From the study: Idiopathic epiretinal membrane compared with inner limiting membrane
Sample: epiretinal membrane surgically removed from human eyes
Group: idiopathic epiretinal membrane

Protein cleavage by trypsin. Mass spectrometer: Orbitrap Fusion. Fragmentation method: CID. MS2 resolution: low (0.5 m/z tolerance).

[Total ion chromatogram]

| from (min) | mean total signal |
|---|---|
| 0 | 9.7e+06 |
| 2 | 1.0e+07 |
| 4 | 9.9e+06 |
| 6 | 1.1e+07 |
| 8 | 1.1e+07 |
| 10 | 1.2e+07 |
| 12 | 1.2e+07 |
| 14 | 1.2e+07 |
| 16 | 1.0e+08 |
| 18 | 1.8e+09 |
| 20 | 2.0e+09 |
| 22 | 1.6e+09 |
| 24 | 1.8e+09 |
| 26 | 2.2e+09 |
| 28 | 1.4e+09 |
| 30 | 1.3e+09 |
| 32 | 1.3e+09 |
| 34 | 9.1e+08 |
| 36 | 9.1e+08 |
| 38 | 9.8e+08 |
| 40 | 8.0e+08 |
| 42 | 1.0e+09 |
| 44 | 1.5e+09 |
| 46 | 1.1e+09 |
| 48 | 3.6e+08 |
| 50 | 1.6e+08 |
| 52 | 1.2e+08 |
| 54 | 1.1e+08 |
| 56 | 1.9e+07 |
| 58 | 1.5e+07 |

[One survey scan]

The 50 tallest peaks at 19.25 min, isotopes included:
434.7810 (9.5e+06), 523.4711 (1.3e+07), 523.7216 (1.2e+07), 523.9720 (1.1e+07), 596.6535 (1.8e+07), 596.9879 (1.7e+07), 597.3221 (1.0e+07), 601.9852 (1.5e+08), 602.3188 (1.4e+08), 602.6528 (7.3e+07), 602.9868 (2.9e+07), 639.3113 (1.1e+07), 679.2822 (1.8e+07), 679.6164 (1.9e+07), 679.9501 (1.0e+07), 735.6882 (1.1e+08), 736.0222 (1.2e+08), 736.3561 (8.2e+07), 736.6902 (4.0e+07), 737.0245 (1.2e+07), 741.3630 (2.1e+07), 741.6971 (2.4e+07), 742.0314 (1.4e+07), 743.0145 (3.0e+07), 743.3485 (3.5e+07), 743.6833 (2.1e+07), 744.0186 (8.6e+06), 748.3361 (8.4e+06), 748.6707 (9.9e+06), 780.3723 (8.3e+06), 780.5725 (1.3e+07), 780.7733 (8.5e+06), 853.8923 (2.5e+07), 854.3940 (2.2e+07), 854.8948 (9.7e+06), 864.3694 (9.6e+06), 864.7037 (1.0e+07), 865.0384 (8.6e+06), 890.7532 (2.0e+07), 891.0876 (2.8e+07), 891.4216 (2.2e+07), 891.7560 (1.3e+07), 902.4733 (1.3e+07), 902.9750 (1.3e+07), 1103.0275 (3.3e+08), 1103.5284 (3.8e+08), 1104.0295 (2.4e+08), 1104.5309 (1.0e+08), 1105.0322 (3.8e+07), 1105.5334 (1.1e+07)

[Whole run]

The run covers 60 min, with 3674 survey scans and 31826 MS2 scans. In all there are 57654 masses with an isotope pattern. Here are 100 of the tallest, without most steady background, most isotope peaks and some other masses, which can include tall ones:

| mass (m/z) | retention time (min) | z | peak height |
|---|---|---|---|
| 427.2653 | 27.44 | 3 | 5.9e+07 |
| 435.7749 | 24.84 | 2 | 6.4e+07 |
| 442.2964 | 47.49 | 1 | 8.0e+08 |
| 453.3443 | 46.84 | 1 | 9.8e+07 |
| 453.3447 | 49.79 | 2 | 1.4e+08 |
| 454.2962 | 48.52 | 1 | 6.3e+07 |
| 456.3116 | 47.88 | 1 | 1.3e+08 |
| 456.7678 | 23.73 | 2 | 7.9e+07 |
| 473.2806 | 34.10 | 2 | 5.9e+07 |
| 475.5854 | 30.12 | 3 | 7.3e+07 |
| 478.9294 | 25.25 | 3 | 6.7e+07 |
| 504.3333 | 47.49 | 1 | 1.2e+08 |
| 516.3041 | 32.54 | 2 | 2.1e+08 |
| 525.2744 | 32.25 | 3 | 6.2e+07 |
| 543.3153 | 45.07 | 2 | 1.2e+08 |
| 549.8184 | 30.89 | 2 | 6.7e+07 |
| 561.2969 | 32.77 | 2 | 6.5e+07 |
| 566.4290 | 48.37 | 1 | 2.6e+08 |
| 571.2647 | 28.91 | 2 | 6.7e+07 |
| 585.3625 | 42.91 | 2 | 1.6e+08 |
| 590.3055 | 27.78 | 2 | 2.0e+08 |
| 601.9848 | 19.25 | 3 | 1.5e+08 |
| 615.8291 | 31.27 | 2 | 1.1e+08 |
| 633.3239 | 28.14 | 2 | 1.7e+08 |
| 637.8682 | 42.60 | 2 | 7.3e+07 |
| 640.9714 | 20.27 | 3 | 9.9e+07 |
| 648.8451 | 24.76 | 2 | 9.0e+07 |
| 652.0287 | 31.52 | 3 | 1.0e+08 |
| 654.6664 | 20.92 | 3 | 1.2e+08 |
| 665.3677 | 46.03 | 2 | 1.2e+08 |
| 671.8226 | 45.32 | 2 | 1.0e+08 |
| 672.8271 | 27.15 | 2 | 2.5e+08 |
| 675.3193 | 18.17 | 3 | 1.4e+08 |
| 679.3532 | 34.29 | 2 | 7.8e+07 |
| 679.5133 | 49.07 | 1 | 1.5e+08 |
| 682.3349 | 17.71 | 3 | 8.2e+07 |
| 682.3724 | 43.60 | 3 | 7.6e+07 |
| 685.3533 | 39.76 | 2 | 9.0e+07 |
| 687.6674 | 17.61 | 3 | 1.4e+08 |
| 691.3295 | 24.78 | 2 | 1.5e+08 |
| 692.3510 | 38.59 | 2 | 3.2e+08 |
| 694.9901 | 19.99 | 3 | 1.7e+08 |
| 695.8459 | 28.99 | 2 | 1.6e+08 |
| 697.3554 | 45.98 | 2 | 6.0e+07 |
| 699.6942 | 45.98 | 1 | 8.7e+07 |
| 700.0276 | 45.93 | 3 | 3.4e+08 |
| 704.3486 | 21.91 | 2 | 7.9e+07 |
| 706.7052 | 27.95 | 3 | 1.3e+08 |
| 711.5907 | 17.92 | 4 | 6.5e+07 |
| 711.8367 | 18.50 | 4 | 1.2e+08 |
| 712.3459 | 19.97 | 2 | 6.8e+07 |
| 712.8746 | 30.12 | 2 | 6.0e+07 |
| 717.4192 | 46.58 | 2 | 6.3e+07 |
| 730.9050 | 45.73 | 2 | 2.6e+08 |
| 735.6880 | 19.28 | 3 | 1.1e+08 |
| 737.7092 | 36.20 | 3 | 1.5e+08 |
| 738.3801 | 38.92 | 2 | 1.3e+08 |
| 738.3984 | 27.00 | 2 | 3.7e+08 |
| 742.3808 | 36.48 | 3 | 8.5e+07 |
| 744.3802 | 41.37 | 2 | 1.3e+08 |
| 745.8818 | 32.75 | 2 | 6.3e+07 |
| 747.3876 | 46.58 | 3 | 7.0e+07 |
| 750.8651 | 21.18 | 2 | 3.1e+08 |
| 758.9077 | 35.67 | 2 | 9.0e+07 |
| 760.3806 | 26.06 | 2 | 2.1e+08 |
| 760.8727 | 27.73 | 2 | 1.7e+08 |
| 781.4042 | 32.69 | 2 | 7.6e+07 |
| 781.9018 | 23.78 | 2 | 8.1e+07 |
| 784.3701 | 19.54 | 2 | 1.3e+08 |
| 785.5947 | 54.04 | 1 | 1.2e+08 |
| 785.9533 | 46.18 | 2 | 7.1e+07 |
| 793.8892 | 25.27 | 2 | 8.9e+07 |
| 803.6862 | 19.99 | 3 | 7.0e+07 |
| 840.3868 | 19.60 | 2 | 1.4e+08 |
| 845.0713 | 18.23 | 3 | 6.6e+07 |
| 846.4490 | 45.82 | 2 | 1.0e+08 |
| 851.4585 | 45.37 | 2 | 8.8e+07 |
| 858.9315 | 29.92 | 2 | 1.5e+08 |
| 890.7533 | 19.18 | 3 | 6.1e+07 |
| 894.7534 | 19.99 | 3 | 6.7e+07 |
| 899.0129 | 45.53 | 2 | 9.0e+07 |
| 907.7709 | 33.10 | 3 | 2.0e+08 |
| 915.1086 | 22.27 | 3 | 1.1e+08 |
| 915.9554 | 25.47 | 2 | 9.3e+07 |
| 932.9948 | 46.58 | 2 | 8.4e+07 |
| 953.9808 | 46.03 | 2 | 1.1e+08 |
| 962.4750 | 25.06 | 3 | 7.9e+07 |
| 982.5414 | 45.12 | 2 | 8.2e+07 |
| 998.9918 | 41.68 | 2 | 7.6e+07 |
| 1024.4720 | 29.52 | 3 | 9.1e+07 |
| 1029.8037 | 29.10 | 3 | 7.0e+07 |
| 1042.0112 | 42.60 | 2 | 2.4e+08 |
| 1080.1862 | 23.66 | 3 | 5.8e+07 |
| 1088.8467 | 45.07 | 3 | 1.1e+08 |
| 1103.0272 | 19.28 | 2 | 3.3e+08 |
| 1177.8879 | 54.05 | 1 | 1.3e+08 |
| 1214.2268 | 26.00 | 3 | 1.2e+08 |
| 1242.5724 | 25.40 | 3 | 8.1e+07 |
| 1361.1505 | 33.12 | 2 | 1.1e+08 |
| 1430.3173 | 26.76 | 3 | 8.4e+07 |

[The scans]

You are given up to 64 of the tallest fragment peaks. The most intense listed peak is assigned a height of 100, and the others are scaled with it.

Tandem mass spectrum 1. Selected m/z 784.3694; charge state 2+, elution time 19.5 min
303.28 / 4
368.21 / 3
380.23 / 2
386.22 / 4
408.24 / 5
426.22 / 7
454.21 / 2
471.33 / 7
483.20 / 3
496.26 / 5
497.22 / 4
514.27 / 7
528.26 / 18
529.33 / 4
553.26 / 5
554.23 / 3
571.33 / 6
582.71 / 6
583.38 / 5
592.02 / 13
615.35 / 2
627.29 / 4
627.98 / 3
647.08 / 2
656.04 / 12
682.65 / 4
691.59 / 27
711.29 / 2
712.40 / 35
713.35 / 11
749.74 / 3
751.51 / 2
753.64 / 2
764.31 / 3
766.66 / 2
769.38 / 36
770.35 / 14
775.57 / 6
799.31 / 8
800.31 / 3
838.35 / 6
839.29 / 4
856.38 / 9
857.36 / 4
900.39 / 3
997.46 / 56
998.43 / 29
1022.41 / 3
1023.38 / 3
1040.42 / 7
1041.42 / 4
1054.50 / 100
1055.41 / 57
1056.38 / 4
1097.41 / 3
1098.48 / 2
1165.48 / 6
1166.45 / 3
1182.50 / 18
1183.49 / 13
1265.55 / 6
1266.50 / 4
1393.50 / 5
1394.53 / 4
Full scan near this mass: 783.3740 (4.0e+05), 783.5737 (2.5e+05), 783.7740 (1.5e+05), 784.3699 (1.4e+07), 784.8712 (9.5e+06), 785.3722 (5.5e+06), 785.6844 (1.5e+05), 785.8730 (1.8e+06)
ID: GEAGAQGPMGPSGPAGAR
Probability correct: 99%
Marked peaks: 303.28 is y3, 368.21 is b5-H2O, 386.22 is b5, 454.21 is y5-NH3, 471.33 is y5, 496.26 is b6-H2O, 514.27 is b6, 528.26 is y6, 529.33 is y6+i, 553.26 is b7-H2O, 571.33 is b7, 592.02 is y13^2, 615.35 is y7, 627.29 is y14^2, 656.04 is y15^2, 691.59 is y16^2, 712.40 is y8, 713.35 is y8+i, 769.38 is y9, 770.35 is y9+i, 799.31 is b9, 800.31 is b9+i, 838.35 is b10-H2O, 856.38 is b10, 857.36 is b10+i, 900.39 is y10, 997.46 is y11, 998.43 is y11+i, 1022.41 is b12-H2O, 1040.42 is b12, 1041.42 is b12+i, 1054.50 is y12, 1055.41 is y12+i, 1097.41 is b13, 1098.48 is b13+i, 1165.48 is y13-NH3, 1166.45 is y13-NH3+i, 1182.50 is y13, 1183.49 is y13+i, 1265.55 is b15, 1266.50 is b15+i, 1393.50 is b17, 1394.53 is b17+i

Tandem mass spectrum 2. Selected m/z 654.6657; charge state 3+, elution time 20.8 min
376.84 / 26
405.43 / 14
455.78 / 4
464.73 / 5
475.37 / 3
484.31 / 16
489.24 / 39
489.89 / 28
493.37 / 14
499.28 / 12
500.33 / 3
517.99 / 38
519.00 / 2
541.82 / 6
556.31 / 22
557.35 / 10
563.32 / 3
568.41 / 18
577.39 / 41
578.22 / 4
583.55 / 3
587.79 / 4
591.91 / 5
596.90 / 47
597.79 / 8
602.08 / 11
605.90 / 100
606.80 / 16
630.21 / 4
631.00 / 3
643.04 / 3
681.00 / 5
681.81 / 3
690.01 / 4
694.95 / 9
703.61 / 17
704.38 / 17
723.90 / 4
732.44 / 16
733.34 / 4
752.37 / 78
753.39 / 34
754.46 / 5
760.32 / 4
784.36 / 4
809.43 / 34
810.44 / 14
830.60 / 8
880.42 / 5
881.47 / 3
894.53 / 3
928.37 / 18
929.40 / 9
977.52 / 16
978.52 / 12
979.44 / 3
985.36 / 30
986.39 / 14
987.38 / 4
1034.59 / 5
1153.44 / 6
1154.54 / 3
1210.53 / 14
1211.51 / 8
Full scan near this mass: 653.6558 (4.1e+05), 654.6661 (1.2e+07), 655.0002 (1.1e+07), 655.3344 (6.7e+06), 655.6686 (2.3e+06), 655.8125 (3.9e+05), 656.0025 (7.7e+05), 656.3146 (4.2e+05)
ID: SGDRGETGPAGPAGPVGPVGAR
Probability correct: 99%
Marked peaks: 376.84 is y8^2, 405.43 is y9^2, 464.73 is b10^2, 484.31 is b11-H2O^2, 489.24 is y11^2, 493.37 is b11^2, 499.28 is y5, 500.33 is y5+i, 517.99 is y12^2, 541.82 is b12^2, 556.31 is y6, 557.35 is y6+i, 568.41 is b13-H2O^2 or y19^3, 577.39 is b13^2, 596.90 is b14-H2O^2, 602.08 is y14^2 or b6, 605.90 is b14^2, 681.00 is y16^2, 694.95 is b16-H2O^2, 732.44 is b17^2, 752.37 is y8, 753.39 is y8+i, 760.32 is b8, 809.43 is y9, 810.44 is y9+i, 830.60 is b19^2, 880.42 is y10, 881.47 is y10+i, 894.53 is b21^2, 928.37 is b10, 929.40 is b10+i, 977.52 is y11, 978.52 is y11+i, 985.36 is b11, 986.39 is b11+i, 1034.59 is y12, 1153.44 is b13, 1154.54 is b13+i, 1210.53 is b14, 1211.51 is b14+i

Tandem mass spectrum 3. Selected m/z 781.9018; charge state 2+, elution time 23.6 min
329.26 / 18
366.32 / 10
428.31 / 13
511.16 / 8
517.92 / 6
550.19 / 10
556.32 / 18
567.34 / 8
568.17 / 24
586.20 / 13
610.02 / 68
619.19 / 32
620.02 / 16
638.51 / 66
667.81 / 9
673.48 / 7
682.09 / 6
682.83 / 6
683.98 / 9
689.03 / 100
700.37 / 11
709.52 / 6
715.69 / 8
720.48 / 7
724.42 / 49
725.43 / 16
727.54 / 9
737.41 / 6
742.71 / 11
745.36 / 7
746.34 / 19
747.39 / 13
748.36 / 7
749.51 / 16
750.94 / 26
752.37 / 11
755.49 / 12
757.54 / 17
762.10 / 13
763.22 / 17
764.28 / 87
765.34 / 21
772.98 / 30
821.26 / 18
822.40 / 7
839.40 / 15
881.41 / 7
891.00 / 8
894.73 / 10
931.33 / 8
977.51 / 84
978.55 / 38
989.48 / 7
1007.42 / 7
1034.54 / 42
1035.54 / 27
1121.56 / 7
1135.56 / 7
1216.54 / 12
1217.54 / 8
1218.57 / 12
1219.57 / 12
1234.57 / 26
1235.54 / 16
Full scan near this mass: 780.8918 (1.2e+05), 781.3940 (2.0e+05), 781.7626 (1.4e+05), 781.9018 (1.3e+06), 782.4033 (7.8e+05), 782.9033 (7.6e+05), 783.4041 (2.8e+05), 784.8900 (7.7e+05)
ID: GETGPSGPVGPAGAVGPR
Probability correct: 99%
Marked peaks: 329.26 is y3, 428.31 is y4, 511.16 is b6-H2O, 517.92 is y12^2, 556.32 is y6, 568.17 is b7-H2O, 586.20 is b7, 610.02 is y14^2, 638.51 is y15^2, 689.03 is y16^2, 724.42 is y8, 725.43 is y8+i, 764.28 is b9-H2O, 765.34 is b9-H2O+i, 772.98 is prec-H2O^2, 839.40 is b10, 977.51 is y11, 978.55 is y11+i, 989.48 is b12-H2O, 1007.42 is b12, 1034.54 is y12, 1035.54 is y12+i, 1121.56 is y13, 1135.56 is b14, 1216.54 is b15-H2O, 1217.54 is b15-H2O+i, 1218.57 is y14, 1219.57 is y14+i, 1234.57 is b15, 1235.54 is b15+i

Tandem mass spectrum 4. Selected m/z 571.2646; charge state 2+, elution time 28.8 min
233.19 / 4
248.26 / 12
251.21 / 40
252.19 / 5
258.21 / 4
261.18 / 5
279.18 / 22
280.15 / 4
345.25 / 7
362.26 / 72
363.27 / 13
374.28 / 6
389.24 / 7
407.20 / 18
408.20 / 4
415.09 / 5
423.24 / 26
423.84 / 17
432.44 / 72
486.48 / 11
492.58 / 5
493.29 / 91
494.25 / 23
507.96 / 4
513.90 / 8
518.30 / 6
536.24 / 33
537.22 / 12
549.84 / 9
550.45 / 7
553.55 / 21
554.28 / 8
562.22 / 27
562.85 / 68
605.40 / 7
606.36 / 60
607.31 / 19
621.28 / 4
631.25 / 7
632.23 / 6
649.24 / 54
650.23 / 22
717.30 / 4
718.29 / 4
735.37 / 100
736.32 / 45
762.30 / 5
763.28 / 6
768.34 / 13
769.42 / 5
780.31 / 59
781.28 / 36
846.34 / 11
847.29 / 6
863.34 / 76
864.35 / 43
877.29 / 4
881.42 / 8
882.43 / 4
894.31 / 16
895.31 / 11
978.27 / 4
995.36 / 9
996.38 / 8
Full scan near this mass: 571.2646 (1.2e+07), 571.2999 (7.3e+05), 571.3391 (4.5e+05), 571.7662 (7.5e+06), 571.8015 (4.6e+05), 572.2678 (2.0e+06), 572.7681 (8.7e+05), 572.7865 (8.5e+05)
ID: DYQELMNTK
Probability correct: 99%
Marked peaks: 248.26 is y2, 251.21 is a2, 261.18 is b2-H2O, 279.18 is b2, 345.25 is y3-NH3, 362.26 is y3, 363.27 is y3+i, 389.24 is b3-H2O, 407.20 is b3, 408.20 is b3+i, 423.24 is y7-H2O^2, 432.44 is y7^2, 493.29 is y4, 494.25 is y4+i, 513.90 is y8^2, 518.30 is b4-H2O, 536.24 is b4, 537.22 is b4+i, 562.22 is prec-H2O^2, 606.36 is y5, 607.31 is y5+i, 621.28 is a5, 631.25 is b5-H2O, 649.24 is b5, 650.23 is b5+i, 717.30 is y6-H2O, 735.37 is y6, 736.32 is y6+i, 762.30 is b6-H2O, 763.28 is b6-NH3, 780.31 is b6, 781.28 is b6+i, 846.34 is y7-NH3, 847.29 is y7-NH3+i, 863.34 is y7, 864.35 is y7+i, 877.29 is b7-NH3, 894.31 is b7, 895.31 is b7+i, 995.36 is b8

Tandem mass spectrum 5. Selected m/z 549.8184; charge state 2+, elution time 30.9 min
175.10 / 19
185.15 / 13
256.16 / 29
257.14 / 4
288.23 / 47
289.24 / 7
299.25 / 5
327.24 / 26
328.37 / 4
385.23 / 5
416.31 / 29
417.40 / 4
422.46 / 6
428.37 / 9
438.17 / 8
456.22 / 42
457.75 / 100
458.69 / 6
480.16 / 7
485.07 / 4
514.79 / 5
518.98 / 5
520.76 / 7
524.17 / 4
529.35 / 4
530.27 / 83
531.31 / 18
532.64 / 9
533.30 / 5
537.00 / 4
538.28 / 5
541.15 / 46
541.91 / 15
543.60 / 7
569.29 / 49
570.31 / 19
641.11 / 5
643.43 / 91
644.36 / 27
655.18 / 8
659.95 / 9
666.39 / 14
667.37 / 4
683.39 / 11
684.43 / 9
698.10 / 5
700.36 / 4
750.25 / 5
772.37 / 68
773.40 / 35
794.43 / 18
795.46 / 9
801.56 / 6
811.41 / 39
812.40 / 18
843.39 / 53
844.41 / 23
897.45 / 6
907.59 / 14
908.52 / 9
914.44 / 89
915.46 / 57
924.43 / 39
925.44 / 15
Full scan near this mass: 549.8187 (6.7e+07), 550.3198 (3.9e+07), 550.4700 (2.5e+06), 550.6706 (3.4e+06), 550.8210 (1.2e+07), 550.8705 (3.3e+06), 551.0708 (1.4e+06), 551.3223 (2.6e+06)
ID: ALAAELNQLR
Probability correct: 99%
Marked peaks: 175.10 is y1, 185.15 is b2, 256.16 is b3, 288.23 is y2, 299.25 is a4, 327.24 is b4, 416.31 is y3, 417.40 is y3+i, 438.17 is b5-H2O, 456.22 is b5, 457.75 is y8^2, 530.27 is y4, 531.31 is y4+i, 541.15 is prec-H2O^2, 569.29 is b6, 570.31 is b6+i, 643.43 is y5, 644.36 is y5+i, 666.39 is b7-NH3, 667.37 is b7-NH3+i, 683.39 is b7, 772.37 is y6, 773.40 is y6+i, 794.43 is b8-NH3, 795.46 is b8-NH3+i, 811.41 is b8, 812.40 is b8+i, 843.39 is y7, 844.41 is y7+i, 897.45 is y8-NH3, 914.44 is y8, 915.46 is y8+i, 924.43 is b9, 925.44 is b9+i

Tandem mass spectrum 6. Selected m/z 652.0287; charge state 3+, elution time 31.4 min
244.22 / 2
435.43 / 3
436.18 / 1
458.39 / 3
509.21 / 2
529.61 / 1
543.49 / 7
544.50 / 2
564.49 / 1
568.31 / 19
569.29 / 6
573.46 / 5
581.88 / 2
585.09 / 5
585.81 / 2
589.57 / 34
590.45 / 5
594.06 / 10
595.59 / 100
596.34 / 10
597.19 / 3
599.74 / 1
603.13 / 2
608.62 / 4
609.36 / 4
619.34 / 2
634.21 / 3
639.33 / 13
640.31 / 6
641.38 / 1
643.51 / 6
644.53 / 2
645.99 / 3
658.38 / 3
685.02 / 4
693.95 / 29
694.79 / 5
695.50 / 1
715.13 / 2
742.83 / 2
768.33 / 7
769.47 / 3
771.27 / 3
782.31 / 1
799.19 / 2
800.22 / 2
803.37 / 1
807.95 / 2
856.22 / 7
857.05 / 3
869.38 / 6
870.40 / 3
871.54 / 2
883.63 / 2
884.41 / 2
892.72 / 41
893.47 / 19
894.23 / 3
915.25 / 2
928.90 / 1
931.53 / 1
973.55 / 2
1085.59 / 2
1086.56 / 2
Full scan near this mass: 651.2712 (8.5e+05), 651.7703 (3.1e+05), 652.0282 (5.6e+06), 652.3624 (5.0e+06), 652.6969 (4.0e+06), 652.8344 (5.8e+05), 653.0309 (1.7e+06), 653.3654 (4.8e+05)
ID: VAPEEHPVLLTEAPLNPK
Probability correct: 99%
Marked peaks: 543.49 is b10^2, 568.31 is y5, 569.29 is y5+i, 594.06 is b11^2, 595.59 is y16^3, 639.33 is y6, 640.31 is y6+i, 658.38 is b12^2, 693.95 is b13^2, 715.13 is y13^2, 768.33 is y7, 769.47 is y7+i, 869.38 is y8, 870.40 is y8+i, 892.72 is y16^2, 1085.59 is b10

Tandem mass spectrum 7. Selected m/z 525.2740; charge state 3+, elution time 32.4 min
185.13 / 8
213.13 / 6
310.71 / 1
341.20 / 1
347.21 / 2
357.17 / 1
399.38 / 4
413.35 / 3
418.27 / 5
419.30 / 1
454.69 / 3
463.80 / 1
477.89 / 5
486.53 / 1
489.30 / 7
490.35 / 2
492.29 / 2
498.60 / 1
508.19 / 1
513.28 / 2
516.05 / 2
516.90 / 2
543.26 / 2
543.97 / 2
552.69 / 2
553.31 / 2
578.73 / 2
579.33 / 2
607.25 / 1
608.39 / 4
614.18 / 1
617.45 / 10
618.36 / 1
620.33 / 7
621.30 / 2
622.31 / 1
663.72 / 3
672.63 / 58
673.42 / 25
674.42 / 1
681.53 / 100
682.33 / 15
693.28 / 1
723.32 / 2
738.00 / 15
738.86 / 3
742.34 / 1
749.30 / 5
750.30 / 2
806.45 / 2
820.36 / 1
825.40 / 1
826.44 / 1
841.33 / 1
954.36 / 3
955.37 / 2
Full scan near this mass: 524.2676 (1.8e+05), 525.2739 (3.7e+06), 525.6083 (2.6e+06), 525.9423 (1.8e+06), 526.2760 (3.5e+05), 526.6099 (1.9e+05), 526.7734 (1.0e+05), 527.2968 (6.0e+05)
ID: VIQEHFAEMAASLK
Probability correct: 99%
Marked peaks: 185.13 is a2, 213.13 is b2, 413.35 is b7^2, 418.27 is y4, 419.30 is y4+i, 477.89 is b8^2, 489.30 is y5, 490.35 is y5+i, 543.26 is b9^2, 578.73 is b10^2, 608.39 is y11-H2O^2, 617.45 is y11^2, 620.33 is y6, 621.30 is y6+i, 672.63 is y12-H2O^2 or y12-NH3^2, 681.53 is y12^2, 738.00 is y13^2, 749.30 is y7, 750.30 is y7+i, 954.36 is b8, 955.37 is b8+i

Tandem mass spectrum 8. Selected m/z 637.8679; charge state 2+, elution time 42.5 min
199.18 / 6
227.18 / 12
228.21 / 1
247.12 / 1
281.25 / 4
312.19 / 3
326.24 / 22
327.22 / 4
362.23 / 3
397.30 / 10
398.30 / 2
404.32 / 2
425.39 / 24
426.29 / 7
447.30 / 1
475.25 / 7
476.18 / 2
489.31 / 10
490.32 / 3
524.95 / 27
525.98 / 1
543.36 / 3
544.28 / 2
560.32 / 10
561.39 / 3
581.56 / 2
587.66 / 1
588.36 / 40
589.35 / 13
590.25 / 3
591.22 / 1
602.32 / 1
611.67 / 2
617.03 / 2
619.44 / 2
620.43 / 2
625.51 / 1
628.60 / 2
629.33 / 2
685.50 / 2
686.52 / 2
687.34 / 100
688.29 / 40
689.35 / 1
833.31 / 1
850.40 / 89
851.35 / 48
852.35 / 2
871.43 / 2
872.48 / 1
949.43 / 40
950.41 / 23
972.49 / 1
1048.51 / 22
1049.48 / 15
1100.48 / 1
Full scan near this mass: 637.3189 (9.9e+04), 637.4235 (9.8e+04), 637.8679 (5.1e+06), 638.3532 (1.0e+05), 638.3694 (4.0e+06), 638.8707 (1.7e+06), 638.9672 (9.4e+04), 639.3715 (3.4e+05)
ID: LLVVYPWTQR
Probability correct: 99%
Marked peaks: 199.18 is a2, 227.18 is b2, 326.24 is b3, 397.30 is a4, 404.32 is y3, 425.39 is b4, 426.29 is b4+i, 475.25 is y7^2, 524.95 is y8^2, 560.32 is a5, 588.36 is b5, 589.35 is b5+i, 590.25 is y4, 591.22 is y4+i, 685.50 is b6, 687.34 is y5, 688.29 is y5+i, 850.40 is y6, 851.35 is y6+i, 871.43 is b7, 872.48 is b7+i, 949.43 is y7, 950.41 is y7+i, 972.49 is b8, 1048.51 is y8, 1049.48 is y8+i

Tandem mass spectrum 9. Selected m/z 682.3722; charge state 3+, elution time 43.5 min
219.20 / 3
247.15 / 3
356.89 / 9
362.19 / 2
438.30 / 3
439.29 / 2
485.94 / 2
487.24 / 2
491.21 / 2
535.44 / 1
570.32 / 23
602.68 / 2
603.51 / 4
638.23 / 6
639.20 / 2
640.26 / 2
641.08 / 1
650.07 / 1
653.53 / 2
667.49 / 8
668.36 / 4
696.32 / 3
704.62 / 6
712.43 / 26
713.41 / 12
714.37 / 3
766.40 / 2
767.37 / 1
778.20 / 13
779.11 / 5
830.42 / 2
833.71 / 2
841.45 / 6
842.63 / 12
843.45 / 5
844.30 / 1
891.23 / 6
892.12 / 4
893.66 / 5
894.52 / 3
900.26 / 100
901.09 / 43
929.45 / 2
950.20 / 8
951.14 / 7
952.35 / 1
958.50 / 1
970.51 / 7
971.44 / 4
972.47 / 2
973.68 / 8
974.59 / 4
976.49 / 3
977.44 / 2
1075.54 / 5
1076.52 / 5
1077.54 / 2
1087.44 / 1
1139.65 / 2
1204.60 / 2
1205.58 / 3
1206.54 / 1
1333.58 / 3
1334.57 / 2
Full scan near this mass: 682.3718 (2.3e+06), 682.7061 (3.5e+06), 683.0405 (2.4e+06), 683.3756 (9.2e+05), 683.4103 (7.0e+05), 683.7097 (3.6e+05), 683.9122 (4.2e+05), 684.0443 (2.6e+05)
ID: VFDEFKPLVEEPQNLIK
Probability correct: 99%
Marked peaks: 219.20 is a2, 247.15 is b2, 356.89 is y6^2, 362.19 is b3, 491.21 is b4, 638.23 is b5, 639.20 is b5+i, 667.49 is b11^2, 704.62 is y12^2, 712.43 is y6, 713.41 is y6+i, 766.40 is b6, 778.20 is y13^2, 841.45 is y7, 842.63 is y14^2, 893.66 is b15^2, 900.26 is y15^2, 950.20 is b16^2, 970.51 is y8, 971.44 is y8+i, 973.68 is y16^2, 976.49 is b8, 977.44 is b8+i, 1075.54 is b9, 1204.60 is b10, 1333.58 is b11, 1334.57 is b11+i

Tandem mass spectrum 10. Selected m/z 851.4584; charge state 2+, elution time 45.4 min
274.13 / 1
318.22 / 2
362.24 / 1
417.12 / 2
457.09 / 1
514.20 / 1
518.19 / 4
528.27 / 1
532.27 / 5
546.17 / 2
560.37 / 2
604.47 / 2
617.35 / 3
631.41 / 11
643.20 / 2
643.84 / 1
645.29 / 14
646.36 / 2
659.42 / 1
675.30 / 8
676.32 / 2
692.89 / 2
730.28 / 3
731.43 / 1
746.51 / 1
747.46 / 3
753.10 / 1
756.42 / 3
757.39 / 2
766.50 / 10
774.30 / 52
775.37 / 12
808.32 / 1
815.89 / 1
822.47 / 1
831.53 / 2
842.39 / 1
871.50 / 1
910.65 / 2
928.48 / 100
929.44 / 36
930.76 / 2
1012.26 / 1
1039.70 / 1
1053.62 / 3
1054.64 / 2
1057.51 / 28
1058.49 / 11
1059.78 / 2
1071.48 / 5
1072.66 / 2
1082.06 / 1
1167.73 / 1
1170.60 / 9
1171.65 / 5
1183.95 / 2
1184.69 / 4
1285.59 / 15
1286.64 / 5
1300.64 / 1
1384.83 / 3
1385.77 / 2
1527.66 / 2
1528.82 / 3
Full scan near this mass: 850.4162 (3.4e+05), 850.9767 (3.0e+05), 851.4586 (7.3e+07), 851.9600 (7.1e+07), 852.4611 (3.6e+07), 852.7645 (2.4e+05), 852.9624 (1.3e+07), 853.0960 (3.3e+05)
ID: AVFVDLEPTVIDEVR
Probability correct: 99%
Marked peaks: 274.13 is y2, 518.19 is y4, 532.27 is b5, 617.35 is a6, 631.41 is y5, 645.29 is b6, 646.36 is b6+i, 692.89 is y12^2, 730.28 is y6, 731.43 is y6+i, 756.42 is b7-H2O, 757.39 is b7-H2O+i, 766.50 is y13^2, 774.30 is b7, 775.37 is b7+i, 928.48 is y8, 929.44 is y8+i, 1053.62 is b10-H2O, 1054.64 is b10-H2O+i, 1057.51 is y9, 1058.49 is y9+i, 1071.48 is b10, 1072.66 is b10+i, 1170.60 is y10, 1171.65 is y10+i, 1184.69 is b11, 1285.59 is y11, 1286.64 is y11+i, 1384.83 is y12, 1385.77 is y12+i, 1527.66 is b14, 1528.82 is b14+i

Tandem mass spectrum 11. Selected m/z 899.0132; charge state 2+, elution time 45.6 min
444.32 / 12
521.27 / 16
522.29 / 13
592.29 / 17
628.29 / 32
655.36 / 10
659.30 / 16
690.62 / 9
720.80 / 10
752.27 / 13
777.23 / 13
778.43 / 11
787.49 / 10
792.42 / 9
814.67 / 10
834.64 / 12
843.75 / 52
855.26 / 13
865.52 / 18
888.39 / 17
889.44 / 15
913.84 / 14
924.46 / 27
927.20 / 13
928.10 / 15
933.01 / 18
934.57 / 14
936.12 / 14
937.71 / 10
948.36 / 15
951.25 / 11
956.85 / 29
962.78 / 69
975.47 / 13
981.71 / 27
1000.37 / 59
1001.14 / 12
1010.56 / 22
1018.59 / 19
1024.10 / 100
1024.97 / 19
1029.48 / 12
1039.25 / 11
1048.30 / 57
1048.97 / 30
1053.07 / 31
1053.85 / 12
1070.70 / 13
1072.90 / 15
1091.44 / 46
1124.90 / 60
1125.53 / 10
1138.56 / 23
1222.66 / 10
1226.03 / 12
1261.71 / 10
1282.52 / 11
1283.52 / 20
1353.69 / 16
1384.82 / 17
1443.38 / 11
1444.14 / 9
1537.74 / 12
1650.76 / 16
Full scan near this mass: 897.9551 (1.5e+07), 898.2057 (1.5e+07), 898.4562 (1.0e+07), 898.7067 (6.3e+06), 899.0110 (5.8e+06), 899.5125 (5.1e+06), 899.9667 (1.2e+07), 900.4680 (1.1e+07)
ID: NVQALEIELQSQLALK
Probability correct: 99%
Marked peaks: 444.32 is y4, 655.36 is b6, 659.30 is y6, 787.49 is y7, 792.42 is y14^2, 1010.56 is b9, 1029.48 is y9, 1125.53 is y10-NH3, 1138.56 is b10, 1353.69 is b12, 1384.82 is y12, 1537.74 is b14, 1650.76 is b15

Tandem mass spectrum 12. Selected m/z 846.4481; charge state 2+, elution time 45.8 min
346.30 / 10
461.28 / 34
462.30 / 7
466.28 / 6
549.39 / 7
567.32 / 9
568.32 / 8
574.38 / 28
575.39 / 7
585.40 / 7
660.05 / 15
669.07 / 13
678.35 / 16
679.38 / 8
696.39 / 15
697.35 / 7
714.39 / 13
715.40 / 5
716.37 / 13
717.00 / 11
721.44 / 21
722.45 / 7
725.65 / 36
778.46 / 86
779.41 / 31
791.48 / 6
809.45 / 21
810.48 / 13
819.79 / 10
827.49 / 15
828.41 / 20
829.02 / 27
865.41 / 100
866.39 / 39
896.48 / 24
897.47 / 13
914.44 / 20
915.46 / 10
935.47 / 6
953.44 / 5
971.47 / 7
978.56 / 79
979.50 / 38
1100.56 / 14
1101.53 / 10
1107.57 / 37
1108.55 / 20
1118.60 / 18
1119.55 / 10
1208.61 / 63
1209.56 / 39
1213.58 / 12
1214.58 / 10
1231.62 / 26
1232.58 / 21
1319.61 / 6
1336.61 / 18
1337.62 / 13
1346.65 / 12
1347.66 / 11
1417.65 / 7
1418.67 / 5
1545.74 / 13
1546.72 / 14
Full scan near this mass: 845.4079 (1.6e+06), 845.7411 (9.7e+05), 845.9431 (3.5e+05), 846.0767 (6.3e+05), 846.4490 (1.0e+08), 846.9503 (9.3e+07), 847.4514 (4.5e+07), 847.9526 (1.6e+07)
ID: ELLQTELSGFLDAQK
Probability correct: 99%
Marked peaks: 346.30 is y3, 461.28 is y4, 462.30 is y4+i, 466.28 is b4-H2O, 567.32 is b5-H2O, 574.38 is y5, 575.39 is y5+i, 585.40 is b5, 660.05 is y12-H2O^2, 669.07 is y12^2, 696.39 is b6-H2O, 714.39 is b6, 715.40 is b6+i, 716.37 is y13-H2O^2, 721.44 is y6, 722.45 is y6+i, 725.65 is y13^2, 778.46 is y7, 779.41 is y7+i, 809.45 is b7-H2O, 827.49 is b7, 865.41 is y8, 866.39 is y8+i, 896.48 is b8-H2O, 914.44 is b8, 915.46 is b8+i, 953.44 is b9-H2O, 971.47 is b9, 978.56 is y9, 979.50 is y9+i, 1100.56 is b10-H2O, 1107.57 is y10, 1108.55 is y10+i, 1118.60 is b10, 1119.55 is b10+i, 1208.61 is y11, 1209.56 is y11+i, 1213.58 is b11-H2O, 1214.58 is b11-H2O+i, 1231.62 is b11, 1232.58 is b11+i, 1319.61 is y12-NH3, 1336.61 is y12, 1337.62 is y12+i, 1346.65 is b12, 1347.66 is b12+i, 1417.65 is b13, 1418.67 is b13+i, 1545.74 is b14, 1546.72 is b14+i

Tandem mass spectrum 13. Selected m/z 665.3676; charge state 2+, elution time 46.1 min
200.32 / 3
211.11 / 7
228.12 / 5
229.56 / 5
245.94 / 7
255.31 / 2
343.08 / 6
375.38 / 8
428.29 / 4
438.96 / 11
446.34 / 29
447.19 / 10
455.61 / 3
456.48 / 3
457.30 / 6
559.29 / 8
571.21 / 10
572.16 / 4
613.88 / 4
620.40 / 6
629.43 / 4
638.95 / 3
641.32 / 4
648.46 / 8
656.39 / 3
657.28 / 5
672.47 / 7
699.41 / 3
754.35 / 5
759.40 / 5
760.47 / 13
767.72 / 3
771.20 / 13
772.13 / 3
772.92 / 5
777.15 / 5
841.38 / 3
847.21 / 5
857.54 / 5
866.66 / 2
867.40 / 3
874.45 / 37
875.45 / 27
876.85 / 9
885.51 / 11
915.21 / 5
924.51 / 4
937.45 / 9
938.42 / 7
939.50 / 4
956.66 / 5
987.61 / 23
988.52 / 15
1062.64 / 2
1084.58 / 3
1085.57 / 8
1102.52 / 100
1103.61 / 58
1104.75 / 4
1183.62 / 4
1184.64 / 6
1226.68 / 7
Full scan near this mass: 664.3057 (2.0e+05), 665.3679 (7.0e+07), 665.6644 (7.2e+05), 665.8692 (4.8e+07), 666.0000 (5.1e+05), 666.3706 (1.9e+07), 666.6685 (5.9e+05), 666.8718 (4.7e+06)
ID: NLDLDSIIAEVK
Probability correct: 99%
Marked peaks: 211.11 is b2-NH3, 245.94 is y2, 343.08 is b3, 438.96 is b4-NH3, 446.34 is y4, 447.19 is y4+i, 559.29 is y5, 571.21 is b5, 572.16 is b5+i, 641.32 is b6-NH3, 656.39 is prec-H2O^2, 672.47 is y6, 754.35 is b7-NH3, 759.40 is y7, 771.20 is b7, 772.13 is b7+i, 867.40 is b8-NH3, 874.45 is y8, 875.45 is y8+i, 937.45 is b9-H2O, 987.61 is y9, 988.52 is y9+i, 1085.57 is y10-NH3, 1102.52 is y10, 1103.61 is y10+i, 1183.62 is b11

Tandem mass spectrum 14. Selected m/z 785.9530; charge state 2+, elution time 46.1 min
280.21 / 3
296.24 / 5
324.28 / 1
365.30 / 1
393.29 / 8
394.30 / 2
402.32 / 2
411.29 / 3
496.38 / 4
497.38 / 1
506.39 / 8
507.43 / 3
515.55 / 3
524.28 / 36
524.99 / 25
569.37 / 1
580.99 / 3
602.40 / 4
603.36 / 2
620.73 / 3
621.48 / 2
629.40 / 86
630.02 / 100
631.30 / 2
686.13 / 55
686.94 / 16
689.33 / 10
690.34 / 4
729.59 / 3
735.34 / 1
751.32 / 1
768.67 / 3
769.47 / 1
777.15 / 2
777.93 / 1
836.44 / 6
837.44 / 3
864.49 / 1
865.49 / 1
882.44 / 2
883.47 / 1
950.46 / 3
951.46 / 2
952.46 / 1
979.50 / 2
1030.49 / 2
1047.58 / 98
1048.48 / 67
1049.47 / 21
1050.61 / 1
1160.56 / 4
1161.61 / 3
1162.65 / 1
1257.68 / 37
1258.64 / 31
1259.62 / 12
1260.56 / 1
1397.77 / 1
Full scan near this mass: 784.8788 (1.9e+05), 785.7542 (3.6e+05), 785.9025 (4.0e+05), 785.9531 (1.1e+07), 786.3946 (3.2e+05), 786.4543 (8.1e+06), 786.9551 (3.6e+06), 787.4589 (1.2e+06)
ID: ISLPLPNFSSLNLR
Probability correct: 99%
Marked peaks: 296.24 is b3-H2O, 393.29 is b4-H2O, 394.30 is b4-H2O+i, 402.32 is y3, 411.29 is b4, 496.38 is a5, 506.39 is b5-H2O, 507.43 is b5-H2O+i, 524.28 is b5, 580.99 is y10^2, 602.40 is y5, 629.40 is y11^2, 686.13 is y12^2, 689.33 is y6, 690.34 is y6+i, 729.59 is y13^2, 777.15 is prec-H2O^2, 836.44 is y7, 837.44 is y7+i, 864.49 is b8-H2O, 882.44 is b8, 883.47 is b8+i, 950.46 is y8, 1047.58 is y9, 1048.48 is y9+i, 1160.56 is y10, 1161.61 is y10+i, 1257.68 is y11, 1258.64 is y11+i

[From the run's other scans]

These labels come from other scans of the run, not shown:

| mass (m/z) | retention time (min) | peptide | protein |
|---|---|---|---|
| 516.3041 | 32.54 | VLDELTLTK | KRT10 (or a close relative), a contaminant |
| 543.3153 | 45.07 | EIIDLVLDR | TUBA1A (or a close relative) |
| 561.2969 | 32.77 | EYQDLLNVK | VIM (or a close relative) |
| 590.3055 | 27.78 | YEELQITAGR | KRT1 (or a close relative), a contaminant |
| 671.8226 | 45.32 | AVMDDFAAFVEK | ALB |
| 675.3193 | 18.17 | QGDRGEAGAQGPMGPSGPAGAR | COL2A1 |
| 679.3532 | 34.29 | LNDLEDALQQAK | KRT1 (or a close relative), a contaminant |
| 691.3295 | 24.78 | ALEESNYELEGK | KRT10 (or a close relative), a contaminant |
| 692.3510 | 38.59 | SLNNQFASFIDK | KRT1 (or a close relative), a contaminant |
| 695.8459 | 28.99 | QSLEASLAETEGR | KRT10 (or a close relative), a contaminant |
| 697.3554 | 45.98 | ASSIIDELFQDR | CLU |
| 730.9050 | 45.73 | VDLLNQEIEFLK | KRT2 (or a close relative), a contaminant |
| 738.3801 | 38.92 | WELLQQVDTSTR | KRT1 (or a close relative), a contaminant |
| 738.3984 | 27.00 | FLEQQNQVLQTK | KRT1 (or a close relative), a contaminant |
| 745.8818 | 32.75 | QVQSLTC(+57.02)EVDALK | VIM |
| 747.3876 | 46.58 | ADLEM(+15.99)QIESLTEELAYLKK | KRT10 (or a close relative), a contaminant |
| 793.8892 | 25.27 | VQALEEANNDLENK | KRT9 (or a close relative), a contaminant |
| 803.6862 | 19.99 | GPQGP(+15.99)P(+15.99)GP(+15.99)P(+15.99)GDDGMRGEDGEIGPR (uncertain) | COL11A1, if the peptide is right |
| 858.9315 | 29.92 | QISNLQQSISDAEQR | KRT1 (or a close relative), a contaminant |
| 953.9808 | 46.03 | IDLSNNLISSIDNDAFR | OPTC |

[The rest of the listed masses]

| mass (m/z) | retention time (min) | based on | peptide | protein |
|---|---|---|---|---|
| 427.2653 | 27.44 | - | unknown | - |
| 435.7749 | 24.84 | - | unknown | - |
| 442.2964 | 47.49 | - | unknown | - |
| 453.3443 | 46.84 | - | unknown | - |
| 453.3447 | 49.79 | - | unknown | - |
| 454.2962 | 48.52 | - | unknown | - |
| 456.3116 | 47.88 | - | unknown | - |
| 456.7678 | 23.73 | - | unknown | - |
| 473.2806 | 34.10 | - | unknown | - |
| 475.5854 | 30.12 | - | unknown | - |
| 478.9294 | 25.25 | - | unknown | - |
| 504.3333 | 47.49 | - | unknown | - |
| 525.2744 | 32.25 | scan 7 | VIQEHFAEMAASLK | COL9A1 |
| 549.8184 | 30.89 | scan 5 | ALAAELNQLR | GFAP |
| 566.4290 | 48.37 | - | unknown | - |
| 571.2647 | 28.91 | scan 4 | DYQELMNTK | KRT1 (or a close relative), a contaminant |
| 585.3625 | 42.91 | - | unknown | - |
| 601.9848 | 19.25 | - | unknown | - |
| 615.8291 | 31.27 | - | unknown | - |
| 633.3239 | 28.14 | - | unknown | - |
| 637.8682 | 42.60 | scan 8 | LLVVYPWTQR | HBB (or a close relative) |
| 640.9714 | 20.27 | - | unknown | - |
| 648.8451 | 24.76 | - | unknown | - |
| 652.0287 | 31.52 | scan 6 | VAPEEHPVLLTEAPLNPK | ACTG1 (or a close relative) |
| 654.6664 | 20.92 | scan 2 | SGDRGETGPAGPAGPVGPVGAR | COL1A1 |
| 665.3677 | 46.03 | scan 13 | NLDLDSIIAEVK | KRT2 (or a close relative), a contaminant |
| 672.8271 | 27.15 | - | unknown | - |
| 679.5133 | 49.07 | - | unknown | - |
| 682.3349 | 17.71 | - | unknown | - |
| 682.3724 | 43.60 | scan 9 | VFDEFKPLVEEPQNLIK | ALB |
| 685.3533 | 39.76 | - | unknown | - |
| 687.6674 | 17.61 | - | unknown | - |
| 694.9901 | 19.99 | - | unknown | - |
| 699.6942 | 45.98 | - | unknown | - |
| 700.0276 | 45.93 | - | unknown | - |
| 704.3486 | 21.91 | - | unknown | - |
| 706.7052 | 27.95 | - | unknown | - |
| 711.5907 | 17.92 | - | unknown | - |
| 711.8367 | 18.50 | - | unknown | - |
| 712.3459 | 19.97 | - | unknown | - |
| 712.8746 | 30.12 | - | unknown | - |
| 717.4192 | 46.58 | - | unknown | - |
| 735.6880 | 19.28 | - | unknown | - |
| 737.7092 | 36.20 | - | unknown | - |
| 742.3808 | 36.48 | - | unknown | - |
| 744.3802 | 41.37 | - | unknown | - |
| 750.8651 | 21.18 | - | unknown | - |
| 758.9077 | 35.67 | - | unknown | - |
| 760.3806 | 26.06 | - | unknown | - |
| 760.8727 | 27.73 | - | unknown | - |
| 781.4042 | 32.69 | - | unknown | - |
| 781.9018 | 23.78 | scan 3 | GETGPSGPVGPAGAVGPR | COL1A2 |
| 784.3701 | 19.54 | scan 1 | GEAGAQGPMGPSGPAGAR | COL2A1 |
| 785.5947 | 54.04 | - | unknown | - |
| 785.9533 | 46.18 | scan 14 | ISLPLPNFSSLNLR | VIM |
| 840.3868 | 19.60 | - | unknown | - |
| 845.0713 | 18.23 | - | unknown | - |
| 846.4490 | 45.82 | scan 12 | ELLQTELSGFLDAQK | S100A1 |
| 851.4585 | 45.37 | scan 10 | AVFVDLEPTVIDEVR | TUBA1A (or a close relative) |
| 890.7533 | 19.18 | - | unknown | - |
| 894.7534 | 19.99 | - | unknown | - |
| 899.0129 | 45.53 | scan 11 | NVQALEIELQSQLALK | KRT10 (or a close relative), a contaminant |
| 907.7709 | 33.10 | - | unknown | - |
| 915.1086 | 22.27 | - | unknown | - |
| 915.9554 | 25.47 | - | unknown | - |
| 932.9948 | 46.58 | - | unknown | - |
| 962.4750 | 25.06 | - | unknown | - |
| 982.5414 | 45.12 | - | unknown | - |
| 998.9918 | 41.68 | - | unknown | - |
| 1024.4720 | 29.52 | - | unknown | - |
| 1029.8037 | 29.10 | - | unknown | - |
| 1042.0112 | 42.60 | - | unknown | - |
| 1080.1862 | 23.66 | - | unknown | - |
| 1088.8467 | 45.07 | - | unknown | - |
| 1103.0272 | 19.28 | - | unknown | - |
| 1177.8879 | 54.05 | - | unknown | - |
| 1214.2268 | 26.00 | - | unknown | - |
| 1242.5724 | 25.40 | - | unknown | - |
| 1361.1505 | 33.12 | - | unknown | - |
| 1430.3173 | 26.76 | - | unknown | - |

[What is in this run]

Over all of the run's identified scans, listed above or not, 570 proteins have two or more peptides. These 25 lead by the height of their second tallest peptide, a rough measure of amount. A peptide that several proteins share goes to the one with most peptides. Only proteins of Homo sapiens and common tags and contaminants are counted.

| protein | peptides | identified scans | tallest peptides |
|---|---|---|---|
| Keratin, type II cytoskeletal 1 (KRT1, P04264), a common contaminant | 48 | 82 | 3.7e+08 3.2e+08 2.9e+08 |
| Keratin, type I cytoskeletal 10 (KRT10, P13645), a common contaminant | 43 | 57 | 2.4e+08 2.1e+08 1.6e+08 |
| Collagen alpha-1(II) chain (COL2A1, P02458) | 17 | 23 | 3.3e+08 1.4e+08 1.3e+08 |
| Keratin, type II cytoskeletal 2 epidermal (KRT2, P35908), a common contaminant | 26 | 31 | 2.6e+08 1.2e+08 5.8e+07 |
| Keratin, type I cytoskeletal 9 (KRT9, P35527), a common contaminant | 40 | 56 | 1.3e+08 9.6e+07 8.9e+07 |
| Actin, cytoplasmic 2 (ACTG1, P63261) | 24 | 39 | 1.0e+08 9.6e+07 6.2e+07 |
| Tubulin alpha-1A chain (TUBA1A, Q71U36) (or a close relative) | 42 | 56 | 1.2e+08 8.8e+07 5.4e+07 |
| Collagen alpha-1(I) chain (COL1A1, P02452) | 12 | 15 | 1.2e+08 7.9e+07 2.1e+07 |
| Albumin (ALB, P02768) | 38 | 45 | 1.0e+08 7.6e+07 5.1e+07 |
| Vimentin (VIM, P08670) | 35 | 50 | 7.1e+07 6.5e+07 6.3e+07 |
| Hemoglobin subunit beta (HBB, P68871) | 3 | 4 | 7.3e+07 5.4e+07 2.4e+06 |
| Alpha-enolase (ENO1, P06733) | 18 | 20 | 5.4e+07 5.2e+07 2.7e+07 |
| Opticin (OPTC, Q9UBM4) | 17 | 19 | 1.1e+08 5.0e+07 4.8e+07 |
| Trypsin (P00761, Sus scrofa), a common contaminant | 13 | 16 | 2.9e+08 5.0e+07 1.1e+07 |
| Creatine kinase B-type (CKB, P12277) | 13 | 15 | 4.9e+07 4.9e+07 2.0e+07 |
| Glial fibrillary acidic protein (GFAP, P14136) | 23 | 30 | 6.7e+07 4.8e+07 4.8e+07 |
| Collagen alpha-1(XI) chain (COL11A1, P12107) | 10 | 13 | 7.0e+07 4.2e+07 2.3e+07 |
| Alpha-S1-casein (CSN1S1, P02662, Bos taurus), a common contaminant | 7 | 7 | 4.7e+07 3.5e+07 5.4e+06 |
| Collagen alpha-1(IX) chain (COL9A1, P20849) | 5 | 5 | 6.2e+07 3.5e+07 4.0e+06 |
| Tubulin beta-4B chain (TUBB4B, P68371) | 37 | 44 | 3.7e+07 3.2e+07 2.6e+07 |
| Collagen alpha-2(I) chain (COL1A2, P08123) | 5 | 5 | 8.1e+07 3.2e+07 1.6e+06 |
| Transforming growth factor-beta-induced protein ig-h3 (TGFBI, Q15582) | 27 | 29 | 3.8e+07 3.1e+07 2.0e+07 |
| Fibrillin-1 (FBN1, P35555) | 77 | 108 | 3.0e+07 2.6e+07 2.4e+07 |
| Basement membrane-specific heparan sulfate proteoglycan core protein (HSPG2, P98160) | 101 | 104 | 3.2e+07 2.4e+07 2.3e+07 |
| 14-3-3 protein epsilon (YWHAE, P62258) | 12 | 14 | 3.1e+07 2.4e+07 2.3e+07 |